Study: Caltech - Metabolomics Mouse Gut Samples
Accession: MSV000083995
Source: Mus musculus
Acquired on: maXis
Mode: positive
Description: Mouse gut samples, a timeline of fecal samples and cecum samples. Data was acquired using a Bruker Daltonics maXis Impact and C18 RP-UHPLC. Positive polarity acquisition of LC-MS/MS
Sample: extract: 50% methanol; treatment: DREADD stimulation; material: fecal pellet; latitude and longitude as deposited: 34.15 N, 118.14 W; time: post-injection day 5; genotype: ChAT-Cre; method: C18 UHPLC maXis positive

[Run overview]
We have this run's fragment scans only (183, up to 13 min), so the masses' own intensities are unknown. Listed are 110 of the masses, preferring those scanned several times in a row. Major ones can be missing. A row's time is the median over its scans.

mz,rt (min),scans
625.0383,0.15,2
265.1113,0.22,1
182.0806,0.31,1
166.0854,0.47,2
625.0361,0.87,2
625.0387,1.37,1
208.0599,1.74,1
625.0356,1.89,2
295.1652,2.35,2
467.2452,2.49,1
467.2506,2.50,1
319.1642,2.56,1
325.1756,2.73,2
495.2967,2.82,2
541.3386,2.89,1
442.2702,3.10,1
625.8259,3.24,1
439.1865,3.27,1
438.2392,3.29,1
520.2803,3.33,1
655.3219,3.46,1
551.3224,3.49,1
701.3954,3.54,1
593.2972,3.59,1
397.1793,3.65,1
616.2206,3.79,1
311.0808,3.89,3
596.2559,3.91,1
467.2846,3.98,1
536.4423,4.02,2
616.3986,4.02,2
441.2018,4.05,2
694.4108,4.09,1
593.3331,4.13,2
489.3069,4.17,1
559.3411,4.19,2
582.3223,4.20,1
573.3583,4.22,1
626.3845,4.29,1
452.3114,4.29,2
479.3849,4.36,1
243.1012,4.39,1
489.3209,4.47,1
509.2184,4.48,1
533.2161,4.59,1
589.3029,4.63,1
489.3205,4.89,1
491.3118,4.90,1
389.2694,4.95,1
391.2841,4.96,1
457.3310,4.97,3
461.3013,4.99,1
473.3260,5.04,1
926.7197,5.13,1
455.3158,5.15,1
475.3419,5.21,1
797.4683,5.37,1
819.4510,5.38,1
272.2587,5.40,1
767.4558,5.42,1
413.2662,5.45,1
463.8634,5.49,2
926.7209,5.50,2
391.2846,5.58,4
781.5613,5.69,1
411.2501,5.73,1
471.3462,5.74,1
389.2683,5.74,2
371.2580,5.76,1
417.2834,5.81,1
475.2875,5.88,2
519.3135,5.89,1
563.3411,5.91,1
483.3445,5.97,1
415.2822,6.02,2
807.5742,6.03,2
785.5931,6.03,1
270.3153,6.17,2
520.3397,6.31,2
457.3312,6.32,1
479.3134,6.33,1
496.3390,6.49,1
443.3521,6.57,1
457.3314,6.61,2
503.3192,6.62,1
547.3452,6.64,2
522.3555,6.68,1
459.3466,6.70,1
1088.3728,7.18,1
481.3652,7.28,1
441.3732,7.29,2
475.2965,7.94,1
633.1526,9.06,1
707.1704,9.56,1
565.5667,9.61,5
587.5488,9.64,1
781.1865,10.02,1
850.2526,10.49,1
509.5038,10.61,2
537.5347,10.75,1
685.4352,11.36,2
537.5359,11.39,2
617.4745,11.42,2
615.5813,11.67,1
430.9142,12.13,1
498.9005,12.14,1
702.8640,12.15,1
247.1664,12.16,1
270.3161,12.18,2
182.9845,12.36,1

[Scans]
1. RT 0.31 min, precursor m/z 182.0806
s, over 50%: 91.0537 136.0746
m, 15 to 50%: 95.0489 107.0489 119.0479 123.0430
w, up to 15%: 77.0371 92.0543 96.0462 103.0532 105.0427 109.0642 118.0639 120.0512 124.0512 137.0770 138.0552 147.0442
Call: [M+H]+ of Tyrosine (C9H11NO3); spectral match. c1(CC(N)C(=O)O)ccc(O)cc1. Class: Organic acids and derivatives / Carboxylic acids and derivatives.
Peak formulas, by exact mass: 77.0371 C6H5+ phenyl; 91.0537 C7H7+ benzyl/tropylium; 95.0489 C6H7O+ (piece *c1ccc(O)cc1); 103.0532 C8H7+ (CH5NO3 lost); 107.0489 C7H7O+ hydroxybenzyl; 109.0642 C7H9O+ (piece *Cc1ccc(O)cc1); 118.0639 C8H8N+ (CH2O2 + H2O lost); 119.0479 C8H7O+ (CH5NO2 lost); 123.0430 C7H7O2+ (C2H5NO lost); 136.0746 C8H10NO+ tyrosine immonium; 147.0442 C9H7O2+ (H2O + NH3 lost)

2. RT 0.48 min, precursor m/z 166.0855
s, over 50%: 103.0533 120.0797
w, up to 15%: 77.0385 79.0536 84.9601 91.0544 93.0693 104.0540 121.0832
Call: Level 2: Phenylalanine | C9H11NO2 | [M+H]+ | NC(Cc1ccccc1)C(=O)O A positional isomer or stereoisomer could give the same spectrum. Class: Carboxylic acids and derivatives.
Peak formulas, by exact mass: 79.0536 C6H7+ (piece *c1ccccc1); 91.0544 C7H7+ benzyl/tropylium; 93.0693 C7H9+ (piece *Cc1ccccc1); 103.0533 C8H7+ (CH5NO2 lost); 120.0797 C8H10N+ phenylalanine immonium

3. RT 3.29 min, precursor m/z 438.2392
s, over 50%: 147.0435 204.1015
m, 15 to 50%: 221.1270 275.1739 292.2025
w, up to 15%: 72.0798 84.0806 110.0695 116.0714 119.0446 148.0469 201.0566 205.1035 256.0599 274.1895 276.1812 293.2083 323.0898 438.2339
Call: Formula C25H31N3O4, ion [M+H]+. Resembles Dicoumaroyl Spermidine (O=C(C=Cc1ccc(O)cc1)NCCCCNCCCNC(=O)C=Cc1ccc(O)cc1) but not peak for peak; possibly an isomer. Class: Benzenoids / Benzene and substituted derivatives.
Peak formulas, by exact mass: 72.0798 C4H10N+; 119.0446 C3H7N2O3+; 147.0435 C9H7O2+; 204.1015 C12H14NO2+; 221.1270 C12H17N2O2+; 274.1895 C16H24N3O+; 275.1739 C16H23N2O2+; 438.2339 C25H32N3O4+ (precursor)

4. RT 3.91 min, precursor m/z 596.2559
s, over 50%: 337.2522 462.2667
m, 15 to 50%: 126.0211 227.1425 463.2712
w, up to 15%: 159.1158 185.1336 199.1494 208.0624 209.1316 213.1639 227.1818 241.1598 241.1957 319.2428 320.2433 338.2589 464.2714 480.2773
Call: Tentatively 3-Sulfocholyltaurine, CC(CCC(=O)NCCS(=O)(=O)O)C1CCC2C3C(O)CC4CC(OS(=O)(=O)O)CCC4(C)C3CC(O)C12C or a related isomer (C26H45NO10S2, [M+H]+). Confidence 0.52. Likely class: Steroids and steroid derivatives.
Peak formulas, by exact mass: 126.0211 C2H8NO3S+; 199.1494 C12H23S+; 208.0624 C7H14NO4S+; 209.1316 C16H17+; 213.1639 C16H21+; 227.1425 C16H19O+; 227.1818 C14H27S+; 241.1957 C15H29S+; 319.2428 C21H35S+; 338.2589 C24H34O+•
Candidates for C26H45NO10S2 [M+H]+, with the chance of each: 3-Sulfocholyltaurine, CC(CCC(=O)NCCS(=O)(=O)O)C1CCC2C3C(O)CC4CC(OS(=O)(=O)O)CCC4(C)C3CC(O)C12C 0.40; CC(CCC(=O)NCCS(=O)(=O)O)C1CCC2C3C(OS(=O)(=O)O)CC4CC(O)CCC4(C)C3CC(O)C12C 0.13; CC(CCC(=O)NCCS(=O)(=O)O)C1CCC2C3C(OS(=O)(=O)O)C(O)C4CC(O)CCC4(C)C3CCC12C 0.06; none of these 0.41

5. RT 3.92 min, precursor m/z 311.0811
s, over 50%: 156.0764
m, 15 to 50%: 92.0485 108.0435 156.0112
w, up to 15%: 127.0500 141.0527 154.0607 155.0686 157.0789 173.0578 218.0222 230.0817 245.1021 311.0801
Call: Putatively Sulfadimethoxine (C12H14N4O4S, [M+H]+): COc1cc(NS(=O)(=O)c2ccc(N)cc2)nc(OC)n1 Alternative with the same formula: Sulfadoxine (COc1ncnc(NS(=O)(=O)c2ccc(N)cc2)c1OC). (Benzenoids / Benzene and substituted derivatives).
Peak formulas, by exact mass: 92.0485 C6H6N+; 108.0435 C6H6NO+; 127.0500 C5H7N2O2+; 154.0607 C6H8N3O2+; 155.0686 C8H11O3+; 156.0112 C6H6NO2S+; 156.0764 C6H10N3O2+; 218.0222 C6H8N3O4S+ (C6H7N lost); 245.1021 C12H13N4O2+ (H2O2S lost); 311.0801 C12H15N4O4S+ (precursor)

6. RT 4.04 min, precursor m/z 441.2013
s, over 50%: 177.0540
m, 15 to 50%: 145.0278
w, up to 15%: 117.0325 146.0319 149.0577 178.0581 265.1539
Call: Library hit: Diferuloyl putrescine; C24H28N2O6; [M+H]+; COc1cc(C=CC(=O)NCCCCNC(=O)C=Cc2ccc(O)c(OC)c2)ccc1O. Compound class: Benzenoids > Phenols.
Peak formulas, by exact mass: 117.0325 C8H5O+; 145.0278 C9H5O2+; 177.0540 C10H9O3+ feruloyl acylium; 265.1539 C14H21N2O3+ (piece *NCCCCNC(=O)C=Cc1ccc(O)c(OC)c1)

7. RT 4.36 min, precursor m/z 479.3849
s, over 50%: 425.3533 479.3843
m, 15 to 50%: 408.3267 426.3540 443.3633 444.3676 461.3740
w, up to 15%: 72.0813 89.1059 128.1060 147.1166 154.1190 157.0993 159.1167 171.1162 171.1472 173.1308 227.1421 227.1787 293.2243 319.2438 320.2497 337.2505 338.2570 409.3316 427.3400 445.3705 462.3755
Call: C28H50N2O4, [M+H]+: Putrescine-CA or an isomer (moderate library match). CC(CCC(=O)NCCCCN)C1CCC2C3C(O)CC4CC(O)CCC4(C)C3CC(O)C12C.
Peak formulas, by exact mass: 72.0813 C4H10N+; 89.1059 C4H13N2+; 128.1060 C7H14NO+; 147.1166 C11H15+; 159.1167 C12H15+; 171.1162 C13H15+; 171.1472 C9H19N2O+; 227.1421 C16H19O+; 227.1787 C17H23+; 408.3267 C28H42NO+; 425.3533 C28H45N2O+ (3 H2O lost); 443.3633 C28H47N2O2+ (2 H2O lost); 461.3740 C28H49N2O3+ (H2O lost); 479.3843 C28H51N2O4+ (precursor)

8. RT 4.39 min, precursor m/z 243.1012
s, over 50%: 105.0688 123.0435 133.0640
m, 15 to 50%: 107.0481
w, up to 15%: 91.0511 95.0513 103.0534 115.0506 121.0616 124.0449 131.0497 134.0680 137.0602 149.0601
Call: Equol, C15H14O3, [M+H]+, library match (level 2). SMILES Oc1ccc(C2COc3cc(O)ccc3C2)cc1 Isomers are not excluded. Belongs to Phenylpropanoids and polyketides > Isoflavonoids.
Peak formulas, by exact mass: 103.0534 C8H7+; 105.0688 C8H9+; 107.0481 C7H7O+ hydroxybenzyl; 123.0435 C7H7O2+; 133.0640 C9H9O+; 149.0601 C9H9O2+ (piece *C1COc2cc(O)ccc2C1)

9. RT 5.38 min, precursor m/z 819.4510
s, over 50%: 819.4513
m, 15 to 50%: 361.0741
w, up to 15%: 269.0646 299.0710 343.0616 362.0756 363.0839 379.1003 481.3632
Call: Tentatively Soyasaponin III, CC1(C)CC(O)C2(C)CCC3(C)C(=CCC4C5(C)CCC(OC6OC(C(=O)O)C(O)C(O)C6OC6OC(CO)C(O)C(O)C6O)C(C)(CO)C5CCC43C)C2C1 or a related isomer (C42H68O14, [M+Na]+). Confidence 0.58. Likely class: Prenol lipids.
Peak formulas, by exact mass: 269.0646 C12H13O7+; 299.0710 C11H16NaO8+; 343.0616 C12H16NaO10+; 819.4513 C42H68NaO14+ (precursor)

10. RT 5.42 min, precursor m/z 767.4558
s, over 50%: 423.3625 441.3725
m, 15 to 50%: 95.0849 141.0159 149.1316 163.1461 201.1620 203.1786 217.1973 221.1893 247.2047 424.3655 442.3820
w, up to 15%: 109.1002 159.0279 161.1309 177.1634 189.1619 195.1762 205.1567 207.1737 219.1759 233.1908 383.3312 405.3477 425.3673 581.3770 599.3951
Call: [M+H]+ of C41H66O13; probably Soyasaponin IV, CC1(C)CC(O)C2(C)CCC3(C)C(=CCC4C5(C)CCC(OC6OC(C(=O)O)C(O)C(O)C6OC6OCC(O)C(O)C6O)C(C)(CO)C5CCC43C)C2C1 or a near isomer. Confidence 0.83.
Peak formulas, by exact mass: 95.0849 C7H11+; 109.1002 C8H13+; 149.1316 C11H17+; 159.0279 C6H7O5+; 161.1309 C12H17+; 177.1634 C13H21+; 189.1619 C14H21+; 201.1620 C15H21+; 203.1786 C15H23+; 205.1567 C14H21O+; 207.1737 C14H23O+; 221.1893 C15H25O+; 247.2047 C17H27O+; 383.3312 C27H43O+; 405.3477 C30H45+; 423.3625 C30H47O+; 441.3725 C30H49O2+
Candidates for C41H66O13 [M+H]+, with the chance of each: Soyasaponin IV, CC1(C)CC(O)C2(C)CCC3(C)C(=CCC4C5(C)CCC(OC6OC(C(=O)O)C(O)C(O)C6OC6OCC(O)C(O)C6O)C(C)(CO)C5CCC43C)C2C1 0.31; CC1(C)CC(O)C2(C)CCC3(C)C(=CCC4C5(C)CCC(OC6OC(C(=O)O)C(O)C(O)C6OC6OC(CO)C(O)C6O)C(C)(CO)C5CCC43C)C2C1 0.05; none of these 0.64

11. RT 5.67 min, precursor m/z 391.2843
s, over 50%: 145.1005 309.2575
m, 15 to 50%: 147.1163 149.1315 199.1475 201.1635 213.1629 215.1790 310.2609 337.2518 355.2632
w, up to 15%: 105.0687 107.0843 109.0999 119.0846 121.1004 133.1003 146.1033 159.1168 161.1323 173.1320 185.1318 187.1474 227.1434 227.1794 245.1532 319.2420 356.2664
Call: C24H38O4, seen as [M+H]+. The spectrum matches 12-Ketolithocholic acid, CC(CCC(=O)O)C1CCC2C3CCC4CC(O)CCC4(C)C3CC(=O)C12C (MSI level 2). Regioisomers cannot be ruled out by MS2. Belongs to Steroids and steroid derivatives.
Peak formulas, by exact mass: 105.0687 C8H9+; 107.0843 C8H11+; 109.0999 C8H13+; 119.0846 C9H11+; 121.1004 C9H13+; 133.1003 C10H13+; 145.1005 C11H13+; 147.1163 C11H15+; 149.1315 C11H17+; 159.1168 C12H15+; 161.1323 C12H17+; 173.1320 C13H17+; 185.1318 C14H17+; 187.1474 C14H19+; 199.1475 C15H19+; 201.1635 C15H21+; 213.1629 C16H21+; 215.1790 C16H23+; 227.1794 C17H23+; 245.1532 C16H21O2+; 309.2575 C23H33+; 319.2420 C24H31+; 337.2518 C24H33O+ (3 H2O lost); 355.2632 C24H35O2+ (2 H2O lost)

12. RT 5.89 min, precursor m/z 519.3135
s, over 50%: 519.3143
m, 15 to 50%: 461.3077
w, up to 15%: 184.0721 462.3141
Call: [M+Na]+ of C24H48O10; best candidate, uncertain: CCCCCCCCOCCOCCOCCOCCOCCOCCOCCOCC(=O)O. This scan alone may not settle the call. Confidence 0.53.
Candidates for C24H48O10 [M+Na]+, with the chance of each: CCCCCCCCOCCOCCOCCOCCOCCOCCOCCOCC(=O)O 0.53; none of these 0.47

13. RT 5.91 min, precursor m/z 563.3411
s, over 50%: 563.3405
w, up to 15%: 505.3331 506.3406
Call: [M+Na]+ of C26H52O11; best candidate, uncertain: CCCCCCCCOCCOCCOCCOCCOCCOCCOCCOCCOCC(=O)O. This scan alone may not settle the call. Confidence 0.60.
Candidates for C26H52O11 [M+Na]+, with the chance of each: CCCCCCCCOCCOCCOCCOCCOCCOCCOCCOCCOCC(=O)O 0.60; none of these 0.40

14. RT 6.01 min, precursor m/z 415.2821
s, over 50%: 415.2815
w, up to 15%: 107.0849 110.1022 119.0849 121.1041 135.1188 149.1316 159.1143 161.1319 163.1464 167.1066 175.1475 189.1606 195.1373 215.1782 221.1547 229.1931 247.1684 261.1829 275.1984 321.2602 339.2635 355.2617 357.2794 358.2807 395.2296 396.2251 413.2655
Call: [M+Na]+ of C24H40O4. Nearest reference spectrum Deoxycholic acid, CC(CCC(=O)O)C1CCC2C3CCC4CC(O)CCC4(C)C3CC(O)C12C; the fit is partial, so an isomer is as likely. The spectrum does not separate it from ChenoDeoxyCholic acid (CC(CCC(=O)O)C1CCC2C3C(O)CC4CC(O)CCC4(C)C3CCC12C). (Lipids and lipid-like molecules > Steroids and steroid derivatives).
Peak formulas, by exact mass: 107.0849 C8H11+; 119.0849 C9H11+; 149.1316 C11H17+; 161.1319 C12H17+; 163.1464 C12H19+; 167.1066 C10H15O2+; 175.1475 C13H19+; 195.1373 C12H19O2+; 215.1782 C16H23+; 247.1684 C16H23O2+; 339.2635 C22H36NaO+ (C2H4O3 lost); 357.2794 C24H37O2+; 415.2815 C24H40NaO4+ (precursor)

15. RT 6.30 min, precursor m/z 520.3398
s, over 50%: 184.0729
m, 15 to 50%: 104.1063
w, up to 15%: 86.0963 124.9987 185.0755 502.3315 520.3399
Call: Fragments are those of a lysophosphatidylcholine. Mass fits LPC 18:2, C26H50NO7P, as [M+H]+.
Peak formulas, by exact mass: 86.0963 C5H12N+; 104.1063 C5H14NO+; 124.9987 C2H6O4P+; 184.0729 C5H15NO4P+; 520.3399 C26H51NO7P+ (precursor)

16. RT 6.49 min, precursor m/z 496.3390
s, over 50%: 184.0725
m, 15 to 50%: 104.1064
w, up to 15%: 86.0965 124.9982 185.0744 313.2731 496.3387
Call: Level 3: LPC 16:0 | C24H50NO7P | [M+H]+.
Peak formulas, by exact mass: 104.1064 C5H14NO+; 124.9982 C2H6O4P+; 184.0725 C5H15NO4P+; 313.2731 C19H37O3+; 496.3387 C24H51NO7P+ (precursor)

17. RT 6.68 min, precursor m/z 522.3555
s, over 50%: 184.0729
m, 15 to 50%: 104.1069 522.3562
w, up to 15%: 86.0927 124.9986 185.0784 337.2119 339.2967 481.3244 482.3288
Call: lysophosphatidylcholine; LPC 18:1; C26H52NO7P; [M+H]+.
Peak formulas, by exact mass: 104.1069 C5H14NO+; 124.9986 C2H6O4P+; 184.0729 C5H15NO4P+; 481.3244 C24H50O7P+ (C2H3N lost); 522.3562 C26H53NO7P+ (precursor)

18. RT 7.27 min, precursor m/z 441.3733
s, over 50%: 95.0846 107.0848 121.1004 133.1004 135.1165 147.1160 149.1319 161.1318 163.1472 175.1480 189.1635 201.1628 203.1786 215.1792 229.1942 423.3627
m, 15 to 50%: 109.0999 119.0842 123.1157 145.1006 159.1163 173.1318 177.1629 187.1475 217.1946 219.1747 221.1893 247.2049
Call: Neutral formula C30H48O2 ([M+H]+); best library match Soyaspongenol C, SMILES CC1(C)C=CC2(C)CCC3(C)C(=CCC4C5(C)CCC(O)C(C)(CO)C5CCC43C)C2C1. Belongs to Lipids and lipid-like molecules > Prenol lipids.
Peak formulas, by exact mass: 95.0846 C7H11+; 107.0848 C8H11+; 109.0999 C8H13+; 119.0842 C9H11+; 121.1004 C9H13+; 123.1157 C9H15+; 133.1004 C10H13+; 135.1165 C10H15+; 145.1006 C11H13+; 147.1160 C11H15+; 149.1319 C11H17+; 159.1163 C12H15+; 161.1318 C12H17+; 163.1472 C12H19+; 173.1318 C13H17+; 175.1480 C13H19+; 177.1629 C13H21+; 187.1475 C14H19+; 189.1635 C14H21+; 201.1628 C15H21+; 203.1786 C15H23+; 215.1792 C16H23+; 217.1946 C16H25+; 219.1747 C15H23O+; 221.1893 C15H25O+; 229.1942 C17H25+; 247.2049 C17H27O+; 423.3627 C30H47O+ (H2O lost)

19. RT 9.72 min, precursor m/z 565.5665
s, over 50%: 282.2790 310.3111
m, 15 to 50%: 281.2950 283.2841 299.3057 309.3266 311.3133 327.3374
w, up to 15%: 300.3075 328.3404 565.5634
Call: [M+H]+ of C36H72N2O2; probably N-[2-(hexadecanoylamino)ethyl]octadecanamide, CCCCCCCCCCCCCCCCCC(=O)NCCNC(=O)CCCCCCCCCCCCCCC or a near isomer. Confidence 0.73. Likely class: Fatty Acyls.
Peak formulas, by exact mass: 281.2950 C18H37N2+; 282.2790 C18H36NO+; 299.3057 C18H39N2O+; 309.3266 C20H41N2+; 310.3111 C20H40NO+; 327.3374 C20H43N2O+; 565.5634 C36H73N2O2+ (precursor)

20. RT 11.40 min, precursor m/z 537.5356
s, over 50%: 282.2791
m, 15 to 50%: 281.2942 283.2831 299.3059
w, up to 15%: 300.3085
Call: Tentatively N-[2-(hexadecanoylamino)ethyl]hexadecanamide, CCCCCCCCCCCCCCCC(=O)NCCNC(=O)CCCCCCCCCCCCCCC or a related isomer (C34H68N2O2, [M+H]+). Confidence 0.68. Likely class: Fatty Acyls.
Peak formulas, by exact mass: 281.2942 C18H37N2+; 282.2791 C18H36NO+; 299.3059 C18H39N2O+

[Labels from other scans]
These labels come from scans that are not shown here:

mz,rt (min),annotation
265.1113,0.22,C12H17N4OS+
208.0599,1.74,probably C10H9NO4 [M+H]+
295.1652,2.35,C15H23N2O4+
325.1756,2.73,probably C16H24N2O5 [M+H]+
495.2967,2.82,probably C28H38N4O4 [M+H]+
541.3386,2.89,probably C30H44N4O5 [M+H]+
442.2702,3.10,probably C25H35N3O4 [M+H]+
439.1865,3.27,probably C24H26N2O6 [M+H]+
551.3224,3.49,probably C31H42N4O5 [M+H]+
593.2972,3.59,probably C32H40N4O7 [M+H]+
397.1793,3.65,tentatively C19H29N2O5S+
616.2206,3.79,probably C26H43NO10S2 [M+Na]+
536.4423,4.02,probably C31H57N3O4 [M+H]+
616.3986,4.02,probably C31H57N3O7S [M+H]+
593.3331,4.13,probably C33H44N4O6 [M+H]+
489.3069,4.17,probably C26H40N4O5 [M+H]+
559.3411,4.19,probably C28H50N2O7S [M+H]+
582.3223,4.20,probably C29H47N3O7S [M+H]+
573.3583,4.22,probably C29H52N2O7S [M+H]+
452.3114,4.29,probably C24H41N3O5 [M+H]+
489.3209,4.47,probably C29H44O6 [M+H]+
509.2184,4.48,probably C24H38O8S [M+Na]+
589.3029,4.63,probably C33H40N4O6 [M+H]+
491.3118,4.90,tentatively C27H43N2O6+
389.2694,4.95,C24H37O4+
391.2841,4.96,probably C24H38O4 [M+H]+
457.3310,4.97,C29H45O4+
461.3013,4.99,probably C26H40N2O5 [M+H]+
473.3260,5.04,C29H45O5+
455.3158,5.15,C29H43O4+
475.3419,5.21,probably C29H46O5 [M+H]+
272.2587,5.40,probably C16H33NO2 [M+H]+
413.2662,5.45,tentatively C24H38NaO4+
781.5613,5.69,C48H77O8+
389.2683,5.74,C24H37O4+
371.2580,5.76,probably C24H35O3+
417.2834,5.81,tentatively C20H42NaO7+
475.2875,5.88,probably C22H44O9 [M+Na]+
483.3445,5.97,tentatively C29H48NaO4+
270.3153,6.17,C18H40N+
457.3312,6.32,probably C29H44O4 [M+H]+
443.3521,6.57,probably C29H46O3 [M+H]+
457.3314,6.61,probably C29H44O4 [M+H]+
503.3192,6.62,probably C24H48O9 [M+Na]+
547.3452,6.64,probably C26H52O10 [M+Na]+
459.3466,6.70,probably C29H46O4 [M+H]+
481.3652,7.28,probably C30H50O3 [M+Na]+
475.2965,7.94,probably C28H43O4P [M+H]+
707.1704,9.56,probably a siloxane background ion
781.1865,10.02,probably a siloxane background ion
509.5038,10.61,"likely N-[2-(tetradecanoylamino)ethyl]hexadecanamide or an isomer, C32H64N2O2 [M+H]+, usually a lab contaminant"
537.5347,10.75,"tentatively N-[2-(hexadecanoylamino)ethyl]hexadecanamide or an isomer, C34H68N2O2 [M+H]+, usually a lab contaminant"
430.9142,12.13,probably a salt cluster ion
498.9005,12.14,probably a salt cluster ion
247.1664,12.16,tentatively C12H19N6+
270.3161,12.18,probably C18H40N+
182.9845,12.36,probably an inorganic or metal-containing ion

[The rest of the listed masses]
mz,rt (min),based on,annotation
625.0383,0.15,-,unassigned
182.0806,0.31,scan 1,"putatively Tyrosine, C9H11NO3 [M+H]+"
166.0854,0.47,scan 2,"putatively Phenylalanine, C9H11NO2 [M+H]+"
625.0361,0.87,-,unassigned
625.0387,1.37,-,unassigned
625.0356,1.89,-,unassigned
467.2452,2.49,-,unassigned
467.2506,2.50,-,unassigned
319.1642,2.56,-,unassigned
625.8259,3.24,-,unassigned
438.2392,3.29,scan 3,"tentatively Dicoumaroyl Spermidine or an isomer, C25H31N3O4 [M+H]+"
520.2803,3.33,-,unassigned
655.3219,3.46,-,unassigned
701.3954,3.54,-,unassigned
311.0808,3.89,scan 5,"putatively Sulfadimethoxine or an isomer, C12H14N4O4S [M+H]+, often an added standard"
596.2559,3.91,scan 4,"tentatively 3-Sulfocholyltaurine or an isomer, C26H45NO10S2 [M+H]+"
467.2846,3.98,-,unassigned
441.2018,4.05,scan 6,"putatively Diferuloyl putrescine, C24H28N2O6 [M+H]+"
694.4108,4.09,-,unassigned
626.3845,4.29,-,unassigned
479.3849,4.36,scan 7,"tentatively Putrescine-CA or an isomer, C28H50N2O4 [M+H]+"
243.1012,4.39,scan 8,"putatively Equol, C15H14O3 [M+H]+"
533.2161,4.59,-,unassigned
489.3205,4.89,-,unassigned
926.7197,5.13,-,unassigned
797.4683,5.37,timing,probably [M+H]+ of the molecule that gives 819.4510 (tentatively Soyasaponin III or an isomer)
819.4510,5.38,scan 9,"tentatively Soyasaponin III or an isomer, C42H68O14 [M+Na]+"
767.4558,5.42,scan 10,"likely Soyasaponin IV or an isomer, C41H66O13 [M+H]+"
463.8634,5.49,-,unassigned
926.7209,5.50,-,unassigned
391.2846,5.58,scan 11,"putatively 12-Ketolithocholic acid, C24H38O4 [M+H]+"
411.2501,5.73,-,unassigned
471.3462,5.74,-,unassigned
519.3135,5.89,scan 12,"tentatively CCCCCCCCOCCOCCOCCOCCOCCOCCOCCOCC(=O)O, C24H48O10 [M+Na]+, usually a lab contaminant"
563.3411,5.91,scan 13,"tentatively CCCCCCCCOCCOCCOCCOCCOCCOCCOCCOCCOCC(=O)O, C26H52O11 [M+Na]+, usually a lab contaminant"
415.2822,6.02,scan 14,"tentatively Deoxycholic acid or an isomer, C24H40O4 [M+Na]+"
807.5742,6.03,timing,probably [2M+Na]+ of the molecule that gives 415.2822 (tentatively Deoxycholic acid or an isomer)
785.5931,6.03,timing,probably [2M+H]+ of the molecule that gives 415.2822 (tentatively Deoxycholic acid or an isomer)
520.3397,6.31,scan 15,"LPC 18:2, C26H50NO7P [M+H]+"
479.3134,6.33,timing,probably [M+Na]+ of the molecule that gives 457.3312 (C29H44O4)
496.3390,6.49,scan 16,"LPC 16:0, C24H50NO7P [M+H]+"
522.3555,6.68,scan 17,"LPC 18:1, C26H52NO7P [M+H]+"
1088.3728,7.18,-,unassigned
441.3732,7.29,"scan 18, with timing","putatively Soyaspongenol C, C30H48O2 [M+H]+, though it may just be [M+H-H2O]+ of the molecule that gives 481.3652 (C30H50O3)"
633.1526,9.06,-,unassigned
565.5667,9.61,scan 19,"likely N-[2-(hexadecanoylamino)ethyl]octadecanamide or an isomer, C36H72N2O2 [M+H]+, usually a lab contaminant"
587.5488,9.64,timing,"probably [M+Na]+ of the molecule that gives 565.5667 (likely N-[2-(hexadecanoylamino)ethyl]octadecanamide or an isomer), usually a lab contaminant"
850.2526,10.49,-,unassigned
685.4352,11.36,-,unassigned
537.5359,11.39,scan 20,"tentatively N-[2-(hexadecanoylamino)ethyl]hexadecanamide or an isomer, C34H68N2O2 [M+H]+, usually a lab contaminant"
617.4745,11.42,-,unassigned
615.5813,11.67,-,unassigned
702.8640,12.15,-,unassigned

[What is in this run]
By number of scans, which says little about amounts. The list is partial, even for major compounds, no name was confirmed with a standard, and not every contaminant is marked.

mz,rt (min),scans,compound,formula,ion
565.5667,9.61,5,"likely N-[2-(hexadecanoylamino)ethyl]octadecanamide or an isomer, usually a lab contaminant",C36H72N2O2,[M+H]+
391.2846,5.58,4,putatively 12-Ketolithocholic acid,C24H38O4,[M+H]+
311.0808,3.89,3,"putatively Sulfadimethoxine or an isomer, often an added standard",C12H14N4O4S,[M+H]+
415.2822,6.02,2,tentatively Deoxycholic acid or an isomer,C24H40O4,[M+Na]+
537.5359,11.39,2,"tentatively N-[2-(hexadecanoylamino)ethyl]hexadecanamide or an isomer, usually a lab contaminant",C34H68N2O2,[M+H]+
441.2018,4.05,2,putatively Diferuloyl putrescine,C24H28N2O6,[M+H]+
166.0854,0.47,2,putatively Phenylalanine,C9H11NO2,[M+H]+
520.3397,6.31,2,LPC 18:2,C26H50NO7P,[M+H]+
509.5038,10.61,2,"likely N-[2-(tetradecanoylamino)ethyl]hexadecanamide or an isomer, usually a lab contaminant",C32H64N2O2,[M+H]+
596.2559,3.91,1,tentatively 3-Sulfocholyltaurine or an isomer,C26H45NO10S2,[M+H]+
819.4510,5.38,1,tentatively Soyasaponin III or an isomer,C42H68O14,[M+Na]+
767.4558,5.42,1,likely Soyasaponin IV or an isomer,C41H66O13,[M+H]+
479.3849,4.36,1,tentatively Putrescine-CA or an isomer,C28H50N2O4,[M+H]+
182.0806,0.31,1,putatively Tyrosine,C9H11NO3,[M+H]+
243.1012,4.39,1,putatively Equol,C15H14O3,[M+H]+
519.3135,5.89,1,"tentatively CCCCCCCCOCCOCCOCCOCCOCCOCCOCCOCC(=O)O, usually a lab contaminant",C24H48O10,[M+Na]+
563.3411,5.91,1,"tentatively CCCCCCCCOCCOCCOCCOCCOCCOCCOCCOCCOCC(=O)O, usually a lab contaminant",C26H52O11,[M+Na]+
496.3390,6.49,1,LPC 16:0,C24H50NO7P,[M+H]+
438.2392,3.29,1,tentatively Dicoumaroyl Spermidine or an isomer,C25H31N3O4,[M+H]+
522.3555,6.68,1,LPC 18:1,C26H52NO7P,[M+H]+